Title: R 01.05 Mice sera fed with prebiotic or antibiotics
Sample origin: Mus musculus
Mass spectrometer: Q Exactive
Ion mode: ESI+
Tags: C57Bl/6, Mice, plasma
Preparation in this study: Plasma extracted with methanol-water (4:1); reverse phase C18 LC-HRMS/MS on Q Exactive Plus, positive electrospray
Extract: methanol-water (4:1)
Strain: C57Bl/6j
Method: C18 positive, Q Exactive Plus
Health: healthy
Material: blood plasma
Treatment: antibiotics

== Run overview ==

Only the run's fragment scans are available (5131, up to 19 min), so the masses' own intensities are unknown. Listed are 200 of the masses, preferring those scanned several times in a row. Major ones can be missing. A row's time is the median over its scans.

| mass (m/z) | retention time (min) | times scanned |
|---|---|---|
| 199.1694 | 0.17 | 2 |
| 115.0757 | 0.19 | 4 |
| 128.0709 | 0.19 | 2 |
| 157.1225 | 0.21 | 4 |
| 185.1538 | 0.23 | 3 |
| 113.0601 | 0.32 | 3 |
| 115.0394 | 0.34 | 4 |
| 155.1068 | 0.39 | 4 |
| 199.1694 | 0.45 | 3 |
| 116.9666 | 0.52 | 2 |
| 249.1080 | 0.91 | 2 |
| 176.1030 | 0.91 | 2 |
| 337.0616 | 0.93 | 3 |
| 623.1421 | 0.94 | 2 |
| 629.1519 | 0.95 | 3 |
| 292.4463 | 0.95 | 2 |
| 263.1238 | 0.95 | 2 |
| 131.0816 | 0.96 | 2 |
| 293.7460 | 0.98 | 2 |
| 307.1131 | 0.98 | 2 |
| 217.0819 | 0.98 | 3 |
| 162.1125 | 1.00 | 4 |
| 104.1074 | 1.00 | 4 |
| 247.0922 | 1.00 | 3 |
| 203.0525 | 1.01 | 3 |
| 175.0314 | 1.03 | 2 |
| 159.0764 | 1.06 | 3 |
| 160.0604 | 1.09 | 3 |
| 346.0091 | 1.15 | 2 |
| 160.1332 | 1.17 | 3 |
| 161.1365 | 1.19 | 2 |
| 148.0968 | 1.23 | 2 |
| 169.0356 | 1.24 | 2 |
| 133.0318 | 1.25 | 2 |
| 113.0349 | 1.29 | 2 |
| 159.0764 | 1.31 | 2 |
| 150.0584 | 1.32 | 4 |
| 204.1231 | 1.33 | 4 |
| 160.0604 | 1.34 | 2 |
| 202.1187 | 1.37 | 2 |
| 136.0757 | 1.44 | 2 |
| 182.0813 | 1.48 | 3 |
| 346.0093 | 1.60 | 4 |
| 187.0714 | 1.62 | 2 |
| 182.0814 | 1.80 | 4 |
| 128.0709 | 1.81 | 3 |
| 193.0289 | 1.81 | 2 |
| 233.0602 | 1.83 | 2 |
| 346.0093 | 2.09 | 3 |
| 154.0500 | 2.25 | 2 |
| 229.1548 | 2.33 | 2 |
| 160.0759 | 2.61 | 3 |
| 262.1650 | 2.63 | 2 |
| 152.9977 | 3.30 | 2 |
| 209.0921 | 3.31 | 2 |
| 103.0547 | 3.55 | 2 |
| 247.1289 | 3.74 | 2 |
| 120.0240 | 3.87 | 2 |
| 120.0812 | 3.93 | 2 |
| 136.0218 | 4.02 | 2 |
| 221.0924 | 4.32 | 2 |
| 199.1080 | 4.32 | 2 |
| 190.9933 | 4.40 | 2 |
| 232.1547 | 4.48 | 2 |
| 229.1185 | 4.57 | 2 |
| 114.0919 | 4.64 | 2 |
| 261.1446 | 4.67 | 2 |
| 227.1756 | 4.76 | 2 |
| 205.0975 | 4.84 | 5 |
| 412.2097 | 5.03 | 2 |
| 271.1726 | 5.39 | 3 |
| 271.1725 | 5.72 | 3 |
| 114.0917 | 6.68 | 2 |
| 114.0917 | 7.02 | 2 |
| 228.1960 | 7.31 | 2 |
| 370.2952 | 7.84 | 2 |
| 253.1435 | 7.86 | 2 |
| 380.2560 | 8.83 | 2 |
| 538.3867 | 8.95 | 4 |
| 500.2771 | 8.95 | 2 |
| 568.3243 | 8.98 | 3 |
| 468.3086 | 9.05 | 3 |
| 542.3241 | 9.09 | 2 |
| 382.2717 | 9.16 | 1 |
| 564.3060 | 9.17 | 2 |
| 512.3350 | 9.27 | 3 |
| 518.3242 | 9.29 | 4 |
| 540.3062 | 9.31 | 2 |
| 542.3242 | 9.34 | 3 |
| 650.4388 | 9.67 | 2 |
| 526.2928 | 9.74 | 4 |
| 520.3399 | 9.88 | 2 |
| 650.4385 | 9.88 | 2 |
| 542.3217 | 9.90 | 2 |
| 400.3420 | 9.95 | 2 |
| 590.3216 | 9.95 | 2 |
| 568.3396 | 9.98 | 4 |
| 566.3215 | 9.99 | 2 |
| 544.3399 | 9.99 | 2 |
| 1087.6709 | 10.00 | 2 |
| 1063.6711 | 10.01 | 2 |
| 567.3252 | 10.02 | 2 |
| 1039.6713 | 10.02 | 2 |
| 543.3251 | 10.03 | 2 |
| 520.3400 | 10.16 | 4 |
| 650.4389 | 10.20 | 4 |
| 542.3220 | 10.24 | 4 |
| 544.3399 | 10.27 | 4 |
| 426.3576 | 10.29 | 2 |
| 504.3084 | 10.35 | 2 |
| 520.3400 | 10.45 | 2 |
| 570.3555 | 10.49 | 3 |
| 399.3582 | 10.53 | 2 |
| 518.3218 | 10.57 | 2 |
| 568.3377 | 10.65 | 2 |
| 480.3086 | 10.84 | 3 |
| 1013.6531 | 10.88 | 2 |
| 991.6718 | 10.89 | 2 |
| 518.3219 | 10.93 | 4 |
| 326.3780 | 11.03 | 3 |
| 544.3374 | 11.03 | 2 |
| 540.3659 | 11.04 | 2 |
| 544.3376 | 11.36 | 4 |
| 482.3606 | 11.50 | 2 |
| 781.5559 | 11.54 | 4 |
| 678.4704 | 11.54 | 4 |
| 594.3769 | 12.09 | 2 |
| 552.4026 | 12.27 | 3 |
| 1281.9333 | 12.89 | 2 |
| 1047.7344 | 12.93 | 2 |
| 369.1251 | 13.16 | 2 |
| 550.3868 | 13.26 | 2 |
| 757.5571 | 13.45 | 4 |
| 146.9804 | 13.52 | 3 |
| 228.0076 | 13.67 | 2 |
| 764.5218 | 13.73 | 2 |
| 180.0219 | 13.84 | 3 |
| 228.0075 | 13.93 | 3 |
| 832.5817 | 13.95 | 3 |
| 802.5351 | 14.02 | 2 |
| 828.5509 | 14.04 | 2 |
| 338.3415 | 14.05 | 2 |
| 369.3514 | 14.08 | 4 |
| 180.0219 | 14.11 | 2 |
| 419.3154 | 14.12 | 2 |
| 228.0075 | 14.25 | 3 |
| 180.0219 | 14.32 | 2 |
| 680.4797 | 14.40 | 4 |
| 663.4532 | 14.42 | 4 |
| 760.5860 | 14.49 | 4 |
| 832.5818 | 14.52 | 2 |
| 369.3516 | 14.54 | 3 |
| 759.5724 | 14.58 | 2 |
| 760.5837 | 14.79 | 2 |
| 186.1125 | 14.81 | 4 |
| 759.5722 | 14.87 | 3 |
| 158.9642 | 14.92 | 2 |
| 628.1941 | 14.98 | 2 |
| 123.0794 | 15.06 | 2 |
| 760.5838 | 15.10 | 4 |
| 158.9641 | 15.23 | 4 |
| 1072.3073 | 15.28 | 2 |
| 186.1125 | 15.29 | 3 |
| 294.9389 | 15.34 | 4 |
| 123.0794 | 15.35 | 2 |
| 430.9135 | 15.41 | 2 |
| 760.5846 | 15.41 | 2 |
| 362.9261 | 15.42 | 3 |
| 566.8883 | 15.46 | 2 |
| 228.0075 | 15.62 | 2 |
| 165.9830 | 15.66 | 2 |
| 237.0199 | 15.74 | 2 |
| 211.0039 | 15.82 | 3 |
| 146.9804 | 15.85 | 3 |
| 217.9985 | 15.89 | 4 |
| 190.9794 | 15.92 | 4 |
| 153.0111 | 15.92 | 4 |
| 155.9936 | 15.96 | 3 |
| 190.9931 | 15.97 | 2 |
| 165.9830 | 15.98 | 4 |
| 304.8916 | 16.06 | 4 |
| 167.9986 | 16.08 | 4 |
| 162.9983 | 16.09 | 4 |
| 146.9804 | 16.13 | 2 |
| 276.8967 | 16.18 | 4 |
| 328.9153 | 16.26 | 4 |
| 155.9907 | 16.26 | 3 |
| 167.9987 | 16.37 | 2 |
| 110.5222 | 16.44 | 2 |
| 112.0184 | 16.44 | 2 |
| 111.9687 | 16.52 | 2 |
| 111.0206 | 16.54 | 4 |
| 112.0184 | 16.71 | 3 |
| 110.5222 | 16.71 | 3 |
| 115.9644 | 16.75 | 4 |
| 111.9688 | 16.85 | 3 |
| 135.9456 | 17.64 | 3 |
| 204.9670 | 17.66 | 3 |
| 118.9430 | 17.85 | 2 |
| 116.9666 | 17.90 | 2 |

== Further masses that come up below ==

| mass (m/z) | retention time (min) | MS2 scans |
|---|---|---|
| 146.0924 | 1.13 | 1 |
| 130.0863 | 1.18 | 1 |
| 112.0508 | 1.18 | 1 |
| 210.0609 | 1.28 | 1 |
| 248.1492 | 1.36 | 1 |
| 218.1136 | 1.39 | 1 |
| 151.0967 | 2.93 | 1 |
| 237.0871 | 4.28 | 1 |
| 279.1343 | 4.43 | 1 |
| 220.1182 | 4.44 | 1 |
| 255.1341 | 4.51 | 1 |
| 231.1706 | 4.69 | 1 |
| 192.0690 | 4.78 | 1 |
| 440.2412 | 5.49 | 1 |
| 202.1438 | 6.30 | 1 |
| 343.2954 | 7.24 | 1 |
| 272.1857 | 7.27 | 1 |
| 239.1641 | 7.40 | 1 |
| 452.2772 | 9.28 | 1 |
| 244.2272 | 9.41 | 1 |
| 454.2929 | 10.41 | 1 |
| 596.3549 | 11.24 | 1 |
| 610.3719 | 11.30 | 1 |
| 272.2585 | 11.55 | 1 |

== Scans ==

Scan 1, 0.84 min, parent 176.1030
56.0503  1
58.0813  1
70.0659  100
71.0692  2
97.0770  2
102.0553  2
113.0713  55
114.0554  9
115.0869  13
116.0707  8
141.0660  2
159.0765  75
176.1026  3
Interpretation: [M+H]+, C6H13N3O3, N(CCCC(N)C(=O)O)C(N)=O, Citrulline [level 2].
Assigned peaks:
  70.0659: C4H8N+ (loss of C2H6N2O3)
  113.0713: C5H9N2O+ (loss of CH5NO2)
  114.0554: C5H8NO2+ (loss of CH6N2O)
  115.0869: C5H11N2O+ (loss of CH3NO2)
  116.0707: C5H10NO2+ (loss of CH4N2O)
  159.0765: C6H11N2O3+ (loss of NH3)
  176.1026: C6H14N3O3+ precursor

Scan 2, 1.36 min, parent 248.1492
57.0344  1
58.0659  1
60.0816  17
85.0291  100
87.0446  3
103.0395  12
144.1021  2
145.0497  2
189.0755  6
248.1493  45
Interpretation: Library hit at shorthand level: CAR 4:0;O | C11H21NO5 | [M+H]+. The places of the oxygens and of any double bond are not determined.
Assigned peaks:
  60.0816: C3H10N+ (loss of C8H12O5)
  85.0291: C4H5O2+ (loss of C7H17NO3)
  103.0395: C4H7O3+ (loss of C7H15NO2)
  144.1021: C7H14NO2+ (loss of C4H8O3)
  248.1493: C11H22NO5+ precursor

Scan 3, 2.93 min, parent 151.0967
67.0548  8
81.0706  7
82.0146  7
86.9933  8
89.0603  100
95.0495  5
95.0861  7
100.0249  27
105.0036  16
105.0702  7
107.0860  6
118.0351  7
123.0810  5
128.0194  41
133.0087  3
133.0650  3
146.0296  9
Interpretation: Likely Triethylene glycol, OCCOCCOCCO (C6H14O4, [M+H]+). Likely class: Organooxygen compounds.
Assigned peaks:
  67.0548: C5H7+
  89.0603: C4H9O2+ (loss of C2H6O2)
Possible structures for C6H14O4 [M+H]+ (probability):
  Triethylene glycol, OCCOCCOCCO 0.77
  other 0.23

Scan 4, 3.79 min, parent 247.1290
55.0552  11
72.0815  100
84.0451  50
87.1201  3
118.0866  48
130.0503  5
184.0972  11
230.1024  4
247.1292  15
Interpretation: Likely gamma-glutamylvaline, CC(C)C(NC(=O)CCC(N)C(=O)O)C(=O)O (C10H18N2O5, [M+H]+).
Assigned peaks:
  55.0552: C4H7+ (loss of C6H12N2O5)
  72.0815: C4H10N+ valine immonium
  84.0451: C4H6NO+ (loss of C6H13NO4)
  118.0866: C5H12NO2+ (loss of C5H7NO3)
  130.0503: C5H8NO3+ (loss of C5H11NO2)
  184.0972: C9H14NO3+ (loss of CH5NO2)
  247.1292: C10H19N2O5+ precursor
Possible structures for C10H18N2O5 [M+H]+ (probability):
  gamma-glutamylvaline, CC(C)C(NC(=O)CCC(N)C(=O)O)C(=O)O 0.71
  2-amino-5-[[(1S)-1-carboxybutyl]amino]-5-oxopentanoic acid, CCCC(NC(=O)CCC(N)C(=O)O)C(=O)O 0.04
  other 0.25

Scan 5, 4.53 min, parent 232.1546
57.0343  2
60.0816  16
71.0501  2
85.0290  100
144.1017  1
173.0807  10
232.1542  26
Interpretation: CAR 4:0, C11H22NO4, [M]+ (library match). The spectrum gives chain length, not branching or attachment site.
Assigned peaks:
  60.0816: C3H10N+ (loss of C8H12O4)
  71.0501: C4H7O+ (loss of C7H15NO3)
  85.0290: C4H5O2+ (loss of C7H17NO2)
  144.1017: C7H14NO2+ (loss of C4H8O2)
  173.0807: C8H13O4+ (loss of C3H9N)
  232.1542: C11H22NO4+ precursor

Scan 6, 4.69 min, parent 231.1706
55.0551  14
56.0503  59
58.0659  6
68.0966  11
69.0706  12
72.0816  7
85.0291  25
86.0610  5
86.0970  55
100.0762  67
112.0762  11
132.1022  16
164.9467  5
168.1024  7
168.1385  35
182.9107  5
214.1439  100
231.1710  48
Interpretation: [M+H]+ of C11H22N2O3; a weak lead is 2-(5-aminopentanoylamino)-4-methylpentanoic acid, CC(C)CC(NC(=O)CCCCN)C(=O)O or something close to it.
Assigned peaks:
  55.0551: C4H7+ (loss of C7H16N2O3)
  56.0503: C3H6N+ (loss of C8H17NO3)
  58.0659: C3H8N+ (loss of C8H15NO3)
  69.0706: C5H9+ (loss of C6H14N2O3)
  72.0816: C4H10N+ (loss of C7H13NO3)
  85.0291: C4H5O2+ (loss of C7H18N2O)
  86.0610: C4H8NO+ (loss of C7H15NO2)
  86.0970: C5H12N+ (loss of C6H11NO3)
  100.0762: C5H10NO+ (loss of C6H13NO2)
  112.0762: C6H10NO+ (loss of C5H13NO2)
  132.1022: C6H14NO2+ (loss of C5H9NO)
  168.1024: C9H14NO2+
  168.1385: C10H18NO+ (loss of CH5NO2)
  214.1439: C11H20NO3+ (loss of NH3)
  231.1710: C11H23N2O3+ precursor

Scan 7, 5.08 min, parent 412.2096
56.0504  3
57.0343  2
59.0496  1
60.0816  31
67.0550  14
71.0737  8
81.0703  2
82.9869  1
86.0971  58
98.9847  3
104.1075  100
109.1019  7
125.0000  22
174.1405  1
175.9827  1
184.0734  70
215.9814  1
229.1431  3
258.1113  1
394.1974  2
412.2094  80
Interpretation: A weak lead: LPC 9:1;O, C17H34NO8P, [M+H]+.
Assigned peaks:
  60.0816: C3H10N+
  67.0550: C5H7+
  86.0971: C5H12N+
  104.1075: C5H14NO+
  109.1019: C8H13+
  125.0000: C2H6O4P+
  184.0734: C5H15NO4P+
  412.2094: C17H35NO8P+ precursor

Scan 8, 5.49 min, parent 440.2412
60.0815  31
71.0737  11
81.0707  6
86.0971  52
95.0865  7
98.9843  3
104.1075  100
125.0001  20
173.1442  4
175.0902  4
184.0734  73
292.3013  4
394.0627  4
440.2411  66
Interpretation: A weak lead: PC 11:0, C19H38NO8P, [M+H]+.
Assigned peaks:
  60.0815: C3H10N+
  81.0707: C6H9+
  86.0971: C5H12N+
  95.0865: C7H11+
  104.1075: C5H14NO+
  125.0001: C2H6O4P+
  184.0734: C5H15NO4P+
  440.2411: C19H39NO8P+ precursor

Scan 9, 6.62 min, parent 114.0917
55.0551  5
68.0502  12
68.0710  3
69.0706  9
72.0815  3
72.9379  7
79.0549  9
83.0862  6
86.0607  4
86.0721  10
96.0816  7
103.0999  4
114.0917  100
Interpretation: Likely Caprolactam, OC1=NCCCCC1 (C6H11NO, [M+H]+).
Assigned peaks:
  55.0551: C4H7+ (loss of C2H5NO)
  68.0502: C4H6N+ (loss of C2H6O)
  69.0706: C5H9+ (loss of CH3NO)
  72.0815: C4H10N+ (loss of C2H2O)
  79.0549: C6H7+ (loss of H2O + NH3)
  86.0607: C4H8NO+ (loss of C2H4)
  96.0816: C6H10N+ (loss of H2O)
  114.0917: C6H12NO+ precursor
Possible structures for C6H11NO [M+H]+ (probability):
  Caprolactam, OC1=NCCCCC1 0.77
  Cyclohexanone oxime, ON=C1CCCCC1 0.03
  other 0.20

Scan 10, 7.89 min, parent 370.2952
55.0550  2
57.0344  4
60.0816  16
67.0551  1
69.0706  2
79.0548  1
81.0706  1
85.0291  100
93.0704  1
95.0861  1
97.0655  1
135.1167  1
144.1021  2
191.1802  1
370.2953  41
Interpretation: Level 3: CAR 14:1 | C21H39NO4 | [M+H]+. Double-bond position and branching are not determined.
Assigned peaks:
  57.0344: C3H5O+
  60.0816: C3H10N+
  85.0291: C4H5O2+
  370.2953: C21H40NO4+ precursor

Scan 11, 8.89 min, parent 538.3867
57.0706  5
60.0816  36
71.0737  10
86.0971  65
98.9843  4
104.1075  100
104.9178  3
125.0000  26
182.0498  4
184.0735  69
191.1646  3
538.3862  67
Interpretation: Lipid: LPC 19:0 (C27H56NO7P, [M+H]+).
Assigned peaks:
  57.0706: C4H9+
  60.0816: C3H10N+
  86.0971: C5H12N+
  98.9843: H4O4P+
  104.1075: C5H14NO+
  125.0000: C2H6O4P+
  184.0735: C5H15NO4P+
  538.3862: C27H57NO7P+ precursor

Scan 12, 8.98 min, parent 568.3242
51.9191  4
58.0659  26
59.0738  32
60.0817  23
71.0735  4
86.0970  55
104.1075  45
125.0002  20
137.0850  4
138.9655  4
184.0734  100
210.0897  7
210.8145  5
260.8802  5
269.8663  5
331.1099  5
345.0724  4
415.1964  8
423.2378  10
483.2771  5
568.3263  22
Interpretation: A weak lead: PC 18:1;O2, C26H50NO10P, [M+H]+.
Assigned peaks:
  58.0659: C3H8N+
  60.0817: C3H10N+
  86.0970: C5H12N+
  104.1075: C5H14NO+
  125.0002: C2H6O4P+
  184.0734: C5H15NO4P+
  210.0897: C7H17NO4P+
  568.3263: C26H51NO10P+ precursor

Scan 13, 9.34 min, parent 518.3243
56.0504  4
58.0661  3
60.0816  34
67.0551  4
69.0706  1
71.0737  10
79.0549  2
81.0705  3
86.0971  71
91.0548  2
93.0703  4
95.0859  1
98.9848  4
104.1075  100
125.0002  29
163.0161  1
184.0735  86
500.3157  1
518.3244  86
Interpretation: Fragments are those of a lysophosphatidylcholine. Mass fits LPC 18:3, C26H48NO7P, as [M+H]+.
Assigned peaks:
  56.0504: C3H6N+
  60.0816: C3H10N+
  86.0971: C5H12N+
  104.1075: C5H14NO+
  125.0002: C2H6O4P+
  184.0735: C5H15NO4P+
  518.3244: C26H49NO7P+ precursor

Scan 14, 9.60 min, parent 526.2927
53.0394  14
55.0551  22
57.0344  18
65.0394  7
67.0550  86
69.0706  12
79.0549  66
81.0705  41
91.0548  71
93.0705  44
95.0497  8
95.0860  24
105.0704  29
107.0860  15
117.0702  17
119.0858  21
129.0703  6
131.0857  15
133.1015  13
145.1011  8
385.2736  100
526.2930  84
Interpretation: [M+H]+ of LPE 22:6, C27H44NO7P (rule-based lipid annotation). The chain is known only by its carbons and double bonds.
Assigned peaks:
  53.0394: C4H5+
  55.0551: C4H7+
  57.0344: C3H5O+
  65.0394: C5H5+
  67.0550: C5H7+
  69.0706: C5H9+
  79.0549: C6H7+
  81.0705: C6H9+
  91.0548: C7H7+
  93.0705: C7H9+
  95.0497: C6H7O+
  95.0860: C7H11+
  105.0704: C8H9+
  107.0860: C8H11+
  117.0702: C9H9+
  119.0858: C9H11+
  129.0703: C10H9+
  131.0857: C10H11+
  133.1015: C10H13+
  145.1011: C11H13+
  526.2930: C27H45NO7P+ precursor

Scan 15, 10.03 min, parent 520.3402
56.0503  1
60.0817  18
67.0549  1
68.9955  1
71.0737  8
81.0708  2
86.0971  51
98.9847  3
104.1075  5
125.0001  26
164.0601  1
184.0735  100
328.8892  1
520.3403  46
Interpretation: [M+H]+ of LPC 18:2, C26H50NO7P (rule-based lipid annotation).
Assigned peaks:
  60.0817: C3H10N+
  86.0971: C5H12N+
  104.1075: C5H14NO+
  125.0001: C2H6O4P+
  184.0735: C5H15NO4P+
  520.3403: C26H51NO7P+ precursor

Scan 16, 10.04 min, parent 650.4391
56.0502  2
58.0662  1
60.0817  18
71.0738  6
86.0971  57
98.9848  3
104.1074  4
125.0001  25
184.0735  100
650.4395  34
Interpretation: Likely the lipid PC 25:1;O (C33H65NO9P, [M]+).
Assigned peaks:
  60.0817: C3H10N+
  86.0971: C5H12N+
  104.1074: C5H14NO+
  125.0001: C2H6O4P+
  184.0735: C5H15NO4P+
  650.4395: C33H65NO9P+ precursor

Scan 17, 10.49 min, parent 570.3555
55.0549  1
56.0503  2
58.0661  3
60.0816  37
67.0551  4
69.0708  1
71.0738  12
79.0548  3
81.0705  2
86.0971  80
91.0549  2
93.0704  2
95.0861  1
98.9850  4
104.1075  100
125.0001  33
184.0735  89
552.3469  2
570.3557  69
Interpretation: Level 3: LPC 22:5 | C30H52NO7P | [M+H]+. Double-bond position and branching are not determined.
Assigned peaks:
  60.0816: C3H10N+
  86.0971: C5H12N+
  98.9850: H4O4P+
  104.1075: C5H14NO+
  125.0001: C2H6O4P+
  184.0735: C5H15NO4P+
  570.3557: C30H53NO7P+ precursor

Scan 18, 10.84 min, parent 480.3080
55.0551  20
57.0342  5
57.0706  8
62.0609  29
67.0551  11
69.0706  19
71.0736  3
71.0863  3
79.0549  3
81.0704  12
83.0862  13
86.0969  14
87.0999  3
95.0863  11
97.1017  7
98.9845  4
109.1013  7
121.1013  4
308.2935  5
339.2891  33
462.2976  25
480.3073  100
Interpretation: [M+H]+ of LPE 18:1, C23H46NO7P (rule-based lipid annotation). The chain is known only by its carbons and double bonds.
Assigned peaks:
  55.0551: C4H7+
  57.0342: C3H5O+
  57.0706: C4H9+
  62.0609: C2H8NO+
  67.0551: C5H7+
  69.0706: C5H9+
  71.0863: C5H11+
  79.0549: C6H7+
  81.0704: C6H9+
  83.0862: C6H11+
  95.0863: C7H11+
  97.1017: C7H13+
  98.9845: H4O4P+
  109.1013: C8H13+
  121.1013: C9H13+
  480.3073: C23H47NO7P+ precursor

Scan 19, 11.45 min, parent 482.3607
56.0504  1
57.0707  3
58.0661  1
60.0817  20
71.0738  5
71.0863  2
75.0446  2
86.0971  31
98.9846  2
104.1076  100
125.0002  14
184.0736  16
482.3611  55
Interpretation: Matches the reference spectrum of LPC O-16:0: C24H52NO6P, ion [M+H]+. The spectrum gives chain length, not branching or attachment site.
Assigned peaks:
  57.0707: C4H9+
  60.0817: C3H10N+
  71.0863: C5H11+
  75.0446: C3H7O2+
  86.0971: C5H12N+
  104.1076: C5H14NO+
  125.0002: C2H6O4P+
  184.0736: C5H15NO4P+
  482.3611: C24H53NO6P+ precursor

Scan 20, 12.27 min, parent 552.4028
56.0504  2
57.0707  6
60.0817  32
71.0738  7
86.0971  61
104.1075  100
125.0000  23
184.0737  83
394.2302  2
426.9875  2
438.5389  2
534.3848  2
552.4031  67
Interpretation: Lipid: LPC 20:0 (C28H58NO7P, [M+H]+).
Assigned peaks:
  57.0707: C4H9+
  60.0817: C3H10N+
  86.0971: C5H12N+
  104.1075: C5H14NO+
  125.0000: C2H6O4P+
  184.0737: C5H15NO4P+
  552.4031: C28H59NO7P+ precursor

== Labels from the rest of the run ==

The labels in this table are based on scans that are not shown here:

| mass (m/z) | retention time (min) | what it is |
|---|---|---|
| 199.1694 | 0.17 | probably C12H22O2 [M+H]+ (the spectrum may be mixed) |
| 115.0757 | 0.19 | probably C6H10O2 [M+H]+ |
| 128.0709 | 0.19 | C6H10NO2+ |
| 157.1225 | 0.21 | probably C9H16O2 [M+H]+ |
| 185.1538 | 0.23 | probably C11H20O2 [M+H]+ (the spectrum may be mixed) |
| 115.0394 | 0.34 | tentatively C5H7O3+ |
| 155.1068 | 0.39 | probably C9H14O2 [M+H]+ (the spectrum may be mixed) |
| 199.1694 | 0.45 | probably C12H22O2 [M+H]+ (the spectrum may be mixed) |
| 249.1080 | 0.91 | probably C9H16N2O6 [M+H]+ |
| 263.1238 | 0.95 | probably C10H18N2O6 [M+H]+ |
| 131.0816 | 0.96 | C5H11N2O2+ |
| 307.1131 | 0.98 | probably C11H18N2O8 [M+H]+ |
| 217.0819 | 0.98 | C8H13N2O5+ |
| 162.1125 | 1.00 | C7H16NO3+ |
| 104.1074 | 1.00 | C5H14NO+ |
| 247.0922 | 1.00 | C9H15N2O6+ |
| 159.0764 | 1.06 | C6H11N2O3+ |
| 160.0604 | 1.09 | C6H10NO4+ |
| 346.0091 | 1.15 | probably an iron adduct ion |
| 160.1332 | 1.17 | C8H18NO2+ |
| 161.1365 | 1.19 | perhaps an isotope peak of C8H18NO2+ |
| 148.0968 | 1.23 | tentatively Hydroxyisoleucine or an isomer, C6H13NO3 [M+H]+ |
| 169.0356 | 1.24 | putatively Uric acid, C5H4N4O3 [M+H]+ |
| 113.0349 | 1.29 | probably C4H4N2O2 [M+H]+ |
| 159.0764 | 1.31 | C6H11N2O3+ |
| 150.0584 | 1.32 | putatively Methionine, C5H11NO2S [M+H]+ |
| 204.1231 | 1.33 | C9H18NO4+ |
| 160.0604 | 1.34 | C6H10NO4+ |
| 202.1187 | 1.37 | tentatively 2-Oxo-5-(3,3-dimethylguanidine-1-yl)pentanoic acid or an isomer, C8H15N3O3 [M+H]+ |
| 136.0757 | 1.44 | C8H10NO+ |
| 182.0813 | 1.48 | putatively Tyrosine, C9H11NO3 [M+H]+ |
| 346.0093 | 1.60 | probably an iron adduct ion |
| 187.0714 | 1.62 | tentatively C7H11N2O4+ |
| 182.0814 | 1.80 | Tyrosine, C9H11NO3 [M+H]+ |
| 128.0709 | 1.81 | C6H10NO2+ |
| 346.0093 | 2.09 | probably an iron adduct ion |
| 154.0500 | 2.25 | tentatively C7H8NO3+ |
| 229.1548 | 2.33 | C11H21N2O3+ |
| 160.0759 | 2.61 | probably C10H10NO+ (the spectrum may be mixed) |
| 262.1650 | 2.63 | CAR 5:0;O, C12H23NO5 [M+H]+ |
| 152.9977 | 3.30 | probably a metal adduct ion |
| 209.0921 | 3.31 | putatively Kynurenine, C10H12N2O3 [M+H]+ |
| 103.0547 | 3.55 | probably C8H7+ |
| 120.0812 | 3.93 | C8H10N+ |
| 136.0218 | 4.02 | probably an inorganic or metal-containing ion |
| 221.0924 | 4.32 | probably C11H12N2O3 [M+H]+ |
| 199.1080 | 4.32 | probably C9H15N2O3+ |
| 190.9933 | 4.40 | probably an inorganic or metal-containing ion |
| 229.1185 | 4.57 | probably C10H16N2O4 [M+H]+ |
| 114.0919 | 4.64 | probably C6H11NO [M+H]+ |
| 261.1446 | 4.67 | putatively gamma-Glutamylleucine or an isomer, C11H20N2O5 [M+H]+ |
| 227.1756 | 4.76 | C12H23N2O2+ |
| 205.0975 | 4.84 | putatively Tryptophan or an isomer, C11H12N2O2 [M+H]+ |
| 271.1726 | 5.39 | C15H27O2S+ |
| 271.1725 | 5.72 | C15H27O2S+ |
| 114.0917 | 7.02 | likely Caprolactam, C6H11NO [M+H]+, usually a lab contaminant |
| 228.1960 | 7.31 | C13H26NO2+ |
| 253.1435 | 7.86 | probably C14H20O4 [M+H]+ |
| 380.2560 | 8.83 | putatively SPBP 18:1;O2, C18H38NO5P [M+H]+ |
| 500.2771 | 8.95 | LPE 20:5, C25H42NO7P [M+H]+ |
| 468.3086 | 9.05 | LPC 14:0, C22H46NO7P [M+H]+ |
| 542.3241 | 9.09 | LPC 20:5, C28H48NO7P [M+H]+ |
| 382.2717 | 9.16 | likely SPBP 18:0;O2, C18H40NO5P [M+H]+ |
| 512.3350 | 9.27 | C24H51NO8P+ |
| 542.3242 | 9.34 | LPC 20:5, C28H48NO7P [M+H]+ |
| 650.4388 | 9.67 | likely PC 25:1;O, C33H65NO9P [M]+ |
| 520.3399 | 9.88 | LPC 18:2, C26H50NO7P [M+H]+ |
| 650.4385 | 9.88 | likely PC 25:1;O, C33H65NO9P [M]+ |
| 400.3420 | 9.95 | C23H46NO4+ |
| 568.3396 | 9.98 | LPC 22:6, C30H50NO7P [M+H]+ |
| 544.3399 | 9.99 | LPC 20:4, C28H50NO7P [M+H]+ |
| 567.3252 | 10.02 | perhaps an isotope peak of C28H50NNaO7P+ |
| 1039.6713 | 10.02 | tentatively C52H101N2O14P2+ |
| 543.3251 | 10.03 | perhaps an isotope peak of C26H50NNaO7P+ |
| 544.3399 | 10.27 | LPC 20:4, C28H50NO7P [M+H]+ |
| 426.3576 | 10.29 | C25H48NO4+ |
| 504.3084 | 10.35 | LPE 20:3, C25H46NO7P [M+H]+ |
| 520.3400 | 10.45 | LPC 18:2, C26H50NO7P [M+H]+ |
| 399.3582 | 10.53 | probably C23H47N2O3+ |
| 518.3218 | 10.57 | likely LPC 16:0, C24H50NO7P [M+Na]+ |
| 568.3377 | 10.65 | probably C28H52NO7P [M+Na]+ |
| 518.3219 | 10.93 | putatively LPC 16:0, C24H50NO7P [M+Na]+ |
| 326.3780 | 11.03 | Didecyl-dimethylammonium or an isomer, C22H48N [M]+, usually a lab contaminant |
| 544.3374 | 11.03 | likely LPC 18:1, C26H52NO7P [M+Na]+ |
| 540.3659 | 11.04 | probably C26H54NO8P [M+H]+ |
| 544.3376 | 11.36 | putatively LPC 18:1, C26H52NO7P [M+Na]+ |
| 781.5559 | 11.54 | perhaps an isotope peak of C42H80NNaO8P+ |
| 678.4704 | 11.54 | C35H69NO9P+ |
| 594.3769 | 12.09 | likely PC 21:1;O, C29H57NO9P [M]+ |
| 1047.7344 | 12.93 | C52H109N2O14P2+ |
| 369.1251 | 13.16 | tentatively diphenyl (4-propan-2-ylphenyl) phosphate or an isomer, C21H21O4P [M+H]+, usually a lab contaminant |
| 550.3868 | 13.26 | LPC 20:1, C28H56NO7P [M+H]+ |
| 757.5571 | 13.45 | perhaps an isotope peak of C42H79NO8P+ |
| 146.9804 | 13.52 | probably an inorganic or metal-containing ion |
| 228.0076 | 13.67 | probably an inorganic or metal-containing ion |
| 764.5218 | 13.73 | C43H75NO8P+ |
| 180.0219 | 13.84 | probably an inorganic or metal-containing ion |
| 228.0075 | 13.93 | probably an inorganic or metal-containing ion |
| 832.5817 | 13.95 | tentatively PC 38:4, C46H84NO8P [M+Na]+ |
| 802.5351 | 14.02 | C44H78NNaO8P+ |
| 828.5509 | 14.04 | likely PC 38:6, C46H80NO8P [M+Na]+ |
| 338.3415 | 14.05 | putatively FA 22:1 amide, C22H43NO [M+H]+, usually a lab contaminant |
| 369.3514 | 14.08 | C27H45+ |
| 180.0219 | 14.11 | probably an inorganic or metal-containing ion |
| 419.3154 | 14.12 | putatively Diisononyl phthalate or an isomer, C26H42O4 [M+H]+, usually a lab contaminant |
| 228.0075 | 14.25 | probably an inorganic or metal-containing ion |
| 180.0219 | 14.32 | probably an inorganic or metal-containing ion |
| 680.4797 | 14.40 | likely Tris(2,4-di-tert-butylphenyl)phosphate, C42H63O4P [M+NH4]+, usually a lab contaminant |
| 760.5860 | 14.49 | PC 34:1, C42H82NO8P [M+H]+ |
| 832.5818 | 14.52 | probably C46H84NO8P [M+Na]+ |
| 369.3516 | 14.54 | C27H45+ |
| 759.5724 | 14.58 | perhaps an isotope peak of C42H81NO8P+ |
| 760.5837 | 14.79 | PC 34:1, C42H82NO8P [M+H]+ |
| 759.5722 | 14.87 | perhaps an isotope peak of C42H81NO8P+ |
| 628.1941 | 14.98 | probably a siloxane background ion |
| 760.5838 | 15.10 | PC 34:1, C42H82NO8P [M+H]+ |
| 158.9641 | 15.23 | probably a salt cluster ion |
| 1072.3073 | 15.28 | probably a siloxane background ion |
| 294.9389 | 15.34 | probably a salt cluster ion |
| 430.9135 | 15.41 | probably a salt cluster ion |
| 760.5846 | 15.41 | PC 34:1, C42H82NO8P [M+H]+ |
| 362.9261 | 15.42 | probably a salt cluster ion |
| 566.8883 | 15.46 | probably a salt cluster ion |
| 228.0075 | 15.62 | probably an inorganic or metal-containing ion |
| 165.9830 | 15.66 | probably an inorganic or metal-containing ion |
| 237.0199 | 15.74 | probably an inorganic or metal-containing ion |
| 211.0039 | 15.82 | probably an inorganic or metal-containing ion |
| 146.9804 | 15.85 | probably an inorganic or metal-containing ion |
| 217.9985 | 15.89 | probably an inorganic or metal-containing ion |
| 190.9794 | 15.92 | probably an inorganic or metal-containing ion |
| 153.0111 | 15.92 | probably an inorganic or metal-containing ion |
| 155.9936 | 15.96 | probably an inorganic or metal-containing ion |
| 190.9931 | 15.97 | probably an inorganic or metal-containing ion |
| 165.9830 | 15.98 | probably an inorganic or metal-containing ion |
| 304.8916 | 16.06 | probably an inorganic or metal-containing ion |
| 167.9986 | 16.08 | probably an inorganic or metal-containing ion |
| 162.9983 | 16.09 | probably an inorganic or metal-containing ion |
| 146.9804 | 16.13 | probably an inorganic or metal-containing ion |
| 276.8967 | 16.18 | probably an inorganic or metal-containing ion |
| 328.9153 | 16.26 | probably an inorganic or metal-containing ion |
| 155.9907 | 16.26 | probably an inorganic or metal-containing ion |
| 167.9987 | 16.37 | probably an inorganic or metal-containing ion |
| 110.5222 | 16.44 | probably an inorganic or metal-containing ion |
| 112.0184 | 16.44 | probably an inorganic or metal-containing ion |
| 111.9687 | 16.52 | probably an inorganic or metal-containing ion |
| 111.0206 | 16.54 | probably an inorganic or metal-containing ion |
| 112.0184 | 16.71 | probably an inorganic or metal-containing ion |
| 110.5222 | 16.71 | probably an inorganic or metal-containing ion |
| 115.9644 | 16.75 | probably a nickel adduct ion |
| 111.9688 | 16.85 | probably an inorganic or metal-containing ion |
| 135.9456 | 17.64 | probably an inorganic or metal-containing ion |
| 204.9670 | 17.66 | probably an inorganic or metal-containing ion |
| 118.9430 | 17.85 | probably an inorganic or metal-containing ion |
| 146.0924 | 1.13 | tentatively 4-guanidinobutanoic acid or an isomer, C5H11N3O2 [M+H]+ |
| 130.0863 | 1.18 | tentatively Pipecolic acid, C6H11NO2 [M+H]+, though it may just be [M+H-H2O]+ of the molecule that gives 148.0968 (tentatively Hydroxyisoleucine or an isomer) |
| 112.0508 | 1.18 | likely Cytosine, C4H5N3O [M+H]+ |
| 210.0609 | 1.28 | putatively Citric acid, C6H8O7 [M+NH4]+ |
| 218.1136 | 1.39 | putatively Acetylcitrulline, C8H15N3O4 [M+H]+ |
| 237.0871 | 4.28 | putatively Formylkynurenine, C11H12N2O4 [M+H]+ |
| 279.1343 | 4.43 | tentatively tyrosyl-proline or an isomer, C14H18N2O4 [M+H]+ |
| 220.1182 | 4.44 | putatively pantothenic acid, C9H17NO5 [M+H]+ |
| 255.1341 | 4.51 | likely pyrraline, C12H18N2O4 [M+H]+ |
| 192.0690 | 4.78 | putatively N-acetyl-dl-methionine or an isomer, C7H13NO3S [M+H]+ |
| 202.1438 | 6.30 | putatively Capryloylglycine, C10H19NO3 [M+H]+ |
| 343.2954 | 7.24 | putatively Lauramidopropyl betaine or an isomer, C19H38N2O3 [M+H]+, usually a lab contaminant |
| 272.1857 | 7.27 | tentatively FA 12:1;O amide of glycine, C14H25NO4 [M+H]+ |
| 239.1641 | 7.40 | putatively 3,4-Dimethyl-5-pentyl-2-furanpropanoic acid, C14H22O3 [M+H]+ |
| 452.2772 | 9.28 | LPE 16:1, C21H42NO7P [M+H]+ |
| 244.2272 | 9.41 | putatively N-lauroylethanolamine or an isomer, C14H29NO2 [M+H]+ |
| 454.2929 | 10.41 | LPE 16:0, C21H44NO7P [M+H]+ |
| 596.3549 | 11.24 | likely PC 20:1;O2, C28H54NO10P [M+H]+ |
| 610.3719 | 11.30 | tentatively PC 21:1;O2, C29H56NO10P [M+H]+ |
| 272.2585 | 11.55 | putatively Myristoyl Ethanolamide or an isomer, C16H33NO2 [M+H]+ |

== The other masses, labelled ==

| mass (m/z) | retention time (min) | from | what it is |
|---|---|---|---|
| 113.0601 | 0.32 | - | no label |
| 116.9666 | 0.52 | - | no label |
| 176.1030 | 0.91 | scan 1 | putatively Citrulline, C6H13N3O3 [M+H]+ |
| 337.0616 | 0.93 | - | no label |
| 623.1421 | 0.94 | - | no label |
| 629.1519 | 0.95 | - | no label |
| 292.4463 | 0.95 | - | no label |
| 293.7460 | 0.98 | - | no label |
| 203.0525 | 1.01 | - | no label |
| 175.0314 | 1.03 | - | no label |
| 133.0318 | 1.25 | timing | probably [M+H-NH3]+ of the molecule that gives 150.0584 (putatively Methionine) |
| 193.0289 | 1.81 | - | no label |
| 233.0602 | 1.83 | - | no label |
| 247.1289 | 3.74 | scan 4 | likely gamma-glutamylvaline, C10H18N2O5 [M+H]+ |
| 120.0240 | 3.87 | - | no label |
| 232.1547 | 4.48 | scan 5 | putatively CAR 4:0, C11H22NO4 [M]+ |
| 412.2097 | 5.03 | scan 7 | tentatively LPC 9:1;O, C17H34NO8P [M+H]+ |
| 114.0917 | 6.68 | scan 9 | likely Caprolactam, C6H11NO [M+H]+, usually a lab contaminant |
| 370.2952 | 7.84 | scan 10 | CAR 14:1, C21H39NO4 [M+H]+ |
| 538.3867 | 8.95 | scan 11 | LPC 19:0, C27H56NO7P [M+H]+ |
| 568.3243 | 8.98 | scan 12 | tentatively PC 18:1;O2, C26H50NO10P [M+H]+ |
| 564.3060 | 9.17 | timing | probably [M+Na]+ of the molecule that gives 542.3241 (LPC 20:5) |
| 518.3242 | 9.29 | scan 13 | LPC 18:3, C26H48NO7P [M+H]+ |
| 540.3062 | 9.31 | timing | probably [M+Na]+ of the molecule that gives 518.3242 (LPC 18:3) |
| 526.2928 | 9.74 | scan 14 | LPE 22:6, C27H44NO7P [M+H]+ |
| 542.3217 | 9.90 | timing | probably [M+Na]+ of the molecule that gives 520.3399 (LPC 18:2) |
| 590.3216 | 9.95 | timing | probably [M+Na]+ of the molecule that gives 568.3396 (LPC 22:6) |
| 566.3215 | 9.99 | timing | probably [M+Na]+ of the molecule that gives 544.3399 (LPC 20:4) |
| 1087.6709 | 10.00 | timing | probably [2M+H]+ of the molecule that gives 544.3399 (LPC 20:4) |
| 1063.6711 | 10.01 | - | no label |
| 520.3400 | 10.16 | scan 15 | LPC 18:2, C26H50NO7P [M+H]+ |
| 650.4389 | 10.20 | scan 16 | likely PC 25:1;O, C33H65NO9P [M]+ |
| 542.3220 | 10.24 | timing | probably [M+Na]+ of the molecule that gives 520.3400 (LPC 18:2) |
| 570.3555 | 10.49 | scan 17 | LPC 22:5, C30H52NO7P [M+H]+ |
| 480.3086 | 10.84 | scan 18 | LPE 18:1, C23H46NO7P [M+H]+ |
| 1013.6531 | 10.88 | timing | probably [2M+Na]+ of the molecule that gives 518.3219 (putatively LPC 16:0) |
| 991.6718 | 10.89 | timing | probably [2M+H]+ of the molecule that gives 518.3219 (putatively LPC 16:0) |
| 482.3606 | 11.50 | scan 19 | putatively LPC O-16:0, C24H52NO6P [M+H]+ |
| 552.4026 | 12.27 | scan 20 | LPC 20:0, C28H58NO7P [M+H]+ |
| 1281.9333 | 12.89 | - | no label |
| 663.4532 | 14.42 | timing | probably [M+H]+ of the molecule that gives 680.4797 (likely Tris(2,4-di-tert-butylphenyl)phosphate), usually a lab contaminant |
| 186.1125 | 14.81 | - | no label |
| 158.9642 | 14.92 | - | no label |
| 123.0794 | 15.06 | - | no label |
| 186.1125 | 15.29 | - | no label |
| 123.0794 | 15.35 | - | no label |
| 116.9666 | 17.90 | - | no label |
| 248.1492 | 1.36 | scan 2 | putatively CAR 4:0;O, C11H21NO5 [M+H]+ |
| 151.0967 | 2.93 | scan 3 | likely Triethylene glycol, C6H14O4 [M+H]+, usually a lab contaminant |
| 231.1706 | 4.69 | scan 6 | tentatively 2-(5-aminopentanoylamino)-4-methylpentanoic acid or an isomer, C11H22N2O3 [M+H]+ |
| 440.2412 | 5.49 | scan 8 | tentatively PC 11:0, C19H38NO8P [M+H]+ |

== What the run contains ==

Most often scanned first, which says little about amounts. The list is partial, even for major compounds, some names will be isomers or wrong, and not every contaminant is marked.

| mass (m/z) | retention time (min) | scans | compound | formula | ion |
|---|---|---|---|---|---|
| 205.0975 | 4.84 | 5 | putatively Tryptophan or an isomer | C11H12N2O2 | [M+H]+ |
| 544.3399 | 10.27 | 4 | LPC 20:4 | C28H50NO7P | [M+H]+ |
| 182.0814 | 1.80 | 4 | Tyrosine | C9H11NO3 | [M+H]+ |
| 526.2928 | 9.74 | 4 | LPE 22:6 | C27H44NO7P | [M+H]+ |
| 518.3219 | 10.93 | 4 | putatively LPC 16:0 | C24H50NO7P | [M+Na]+ |
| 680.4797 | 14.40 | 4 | likely Tris(2,4-di-tert-butylphenyl)phosphate, usually a lab contaminant | C42H63O4P | [M+NH4]+ |
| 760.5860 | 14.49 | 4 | PC 34:1 | C42H82NO8P | [M+H]+ |
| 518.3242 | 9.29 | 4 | LPC 18:3 | C26H48NO7P | [M+H]+ |
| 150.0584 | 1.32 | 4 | putatively Methionine | C5H11NO2S | [M+H]+ |
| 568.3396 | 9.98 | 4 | LPC 22:6 | C30H50NO7P | [M+H]+ |
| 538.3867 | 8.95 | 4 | LPC 19:0 | C27H56NO7P | [M+H]+ |
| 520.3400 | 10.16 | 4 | LPC 18:2 | C26H50NO7P | [M+H]+ |
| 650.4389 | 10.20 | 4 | likely PC 25:1;O | C33H65NO9P | [M]+ |
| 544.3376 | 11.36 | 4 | putatively LPC 18:1 | C26H52NO7P | [M+Na]+ |
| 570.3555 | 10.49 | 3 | LPC 22:5 | C30H52NO7P | [M+H]+ |
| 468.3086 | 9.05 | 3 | LPC 14:0 | C22H46NO7P | [M+H]+ |
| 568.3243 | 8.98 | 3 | tentatively PC 18:1;O2 | C26H50NO10P | [M+H]+ |
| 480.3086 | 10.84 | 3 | LPE 18:1 | C23H46NO7P | [M+H]+ |
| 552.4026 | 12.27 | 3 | LPC 20:0 | C28H58NO7P | [M+H]+ |
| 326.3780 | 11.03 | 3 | Didecyl-dimethylammonium or an isomer, usually a lab contaminant | C22H48N | [M]+ |
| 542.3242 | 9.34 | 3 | LPC 20:5 | C28H48NO7P | [M+H]+ |
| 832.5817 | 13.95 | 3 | tentatively PC 38:4 | C46H84NO8P | [M+Na]+ |
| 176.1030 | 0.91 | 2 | putatively Citrulline | C6H13N3O3 | [M+H]+ |
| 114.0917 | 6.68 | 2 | likely Caprolactam, usually a lab contaminant | C6H11NO | [M+H]+ |
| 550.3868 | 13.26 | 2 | LPC 20:1 | C28H56NO7P | [M+H]+ |
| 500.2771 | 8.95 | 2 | LPE 20:5 | C25H42NO7P | [M+H]+ |
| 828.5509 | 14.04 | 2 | likely PC 38:6 | C46H80NO8P | [M+Na]+ |
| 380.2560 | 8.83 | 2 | putatively SPBP 18:1;O2 | C18H38NO5P | [M+H]+ |
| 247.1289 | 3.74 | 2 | likely gamma-glutamylvaline | C10H18N2O5 | [M+H]+ |
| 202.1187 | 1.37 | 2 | tentatively 2-Oxo-5-(3,3-dimethylguanidine-1-yl)pentanoic acid or an isomer | C8H15N3O3 | [M+H]+ |
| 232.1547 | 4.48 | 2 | putatively CAR 4:0 | C11H22NO4 | [M]+ |
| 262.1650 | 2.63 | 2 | CAR 5:0;O | C12H23NO5 | [M+H]+ |
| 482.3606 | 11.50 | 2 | putatively LPC O-16:0 | C24H52NO6P | [M+H]+ |
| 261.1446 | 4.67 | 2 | putatively gamma-Glutamylleucine or an isomer | C11H20N2O5 | [M+H]+ |
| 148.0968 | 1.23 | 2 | tentatively Hydroxyisoleucine or an isomer | C6H13NO3 | [M+H]+ |
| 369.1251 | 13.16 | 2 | tentatively diphenyl (4-propan-2-ylphenyl) phosphate or an isomer, usually a lab contaminant | C21H21O4P | [M+H]+ |
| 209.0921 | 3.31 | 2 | putatively Kynurenine | C10H12N2O3 | [M+H]+ |
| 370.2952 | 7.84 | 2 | CAR 14:1 | C21H39NO4 | [M+H]+ |
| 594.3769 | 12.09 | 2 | likely PC 21:1;O | C29H57NO9P | [M]+ |
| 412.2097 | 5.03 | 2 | tentatively LPC 9:1;O | C17H34NO8P | [M+H]+ |
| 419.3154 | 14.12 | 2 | putatively Diisononyl phthalate or an isomer, usually a lab contaminant | C26H42O4 | [M+H]+ |
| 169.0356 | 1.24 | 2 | putatively Uric acid | C5H4N4O3 | [M+H]+ |
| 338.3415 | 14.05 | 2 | putatively FA 22:1 amide, usually a lab contaminant | C22H43NO | [M+H]+ |
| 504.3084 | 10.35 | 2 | LPE 20:3 | C25H46NO7P | [M+H]+ |
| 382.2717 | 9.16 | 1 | likely SPBP 18:0;O2 | C18H40NO5P | [M+H]+ |
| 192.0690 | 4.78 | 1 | putatively N-acetyl-dl-methionine or an isomer | C7H13NO3S | [M+H]+ |
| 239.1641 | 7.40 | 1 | putatively 3,4-Dimethyl-5-pentyl-2-furanpropanoic acid | C14H22O3 | [M+H]+ |
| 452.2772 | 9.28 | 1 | LPE 16:1 | C21H42NO7P | [M+H]+ |
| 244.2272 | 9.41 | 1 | putatively N-lauroylethanolamine or an isomer | C14H29NO2 | [M+H]+ |
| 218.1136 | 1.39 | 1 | putatively Acetylcitrulline | C8H15N3O4 | [M+H]+ |
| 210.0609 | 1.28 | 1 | putatively Citric acid | C6H8O7 | [M+NH4]+ |
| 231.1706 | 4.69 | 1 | tentatively 2-(5-aminopentanoylamino)-4-methylpentanoic acid or an isomer | C11H22N2O3 | [M+H]+ |
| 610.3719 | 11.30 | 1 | tentatively PC 21:1;O2 | C29H56NO10P | [M+H]+ |
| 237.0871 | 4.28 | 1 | putatively Formylkynurenine | C11H12N2O4 | [M+H]+ |
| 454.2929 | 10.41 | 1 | LPE 16:0 | C21H44NO7P | [M+H]+ |
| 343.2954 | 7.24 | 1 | putatively Lauramidopropyl betaine or an isomer, usually a lab contaminant | C19H38N2O3 | [M+H]+ |
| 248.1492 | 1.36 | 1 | putatively CAR 4:0;O | C11H21NO5 | [M+H]+ |
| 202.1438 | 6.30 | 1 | putatively Capryloylglycine | C10H19NO3 | [M+H]+ |
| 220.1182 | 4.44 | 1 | putatively pantothenic acid | C9H17NO5 | [M+H]+ |
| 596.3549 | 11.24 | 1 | likely PC 20:1;O2 | C28H54NO10P | [M+H]+ |
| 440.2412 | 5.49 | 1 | tentatively PC 11:0 | C19H38NO8P | [M+H]+ |
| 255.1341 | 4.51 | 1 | likely pyrraline | C12H18N2O4 | [M+H]+ |
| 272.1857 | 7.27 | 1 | tentatively FA 12:1;O amide of glycine | C14H25NO4 | [M+H]+ |
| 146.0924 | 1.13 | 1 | tentatively 4-guanidinobutanoic acid or an isomer | C5H11N3O2 | [M+H]+ |
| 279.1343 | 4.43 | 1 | tentatively tyrosyl-proline or an isomer | C14H18N2O4 | [M+H]+ |
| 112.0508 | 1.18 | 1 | likely Cytosine | C4H5N3O | [M+H]+ |
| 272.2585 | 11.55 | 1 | putatively Myristoyl Ethanolamide or an isomer | C16H33NO2 | [M+H]+ |
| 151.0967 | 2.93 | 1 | likely Triethylene glycol, usually a lab contaminant | C6H14O4 | [M+H]+ |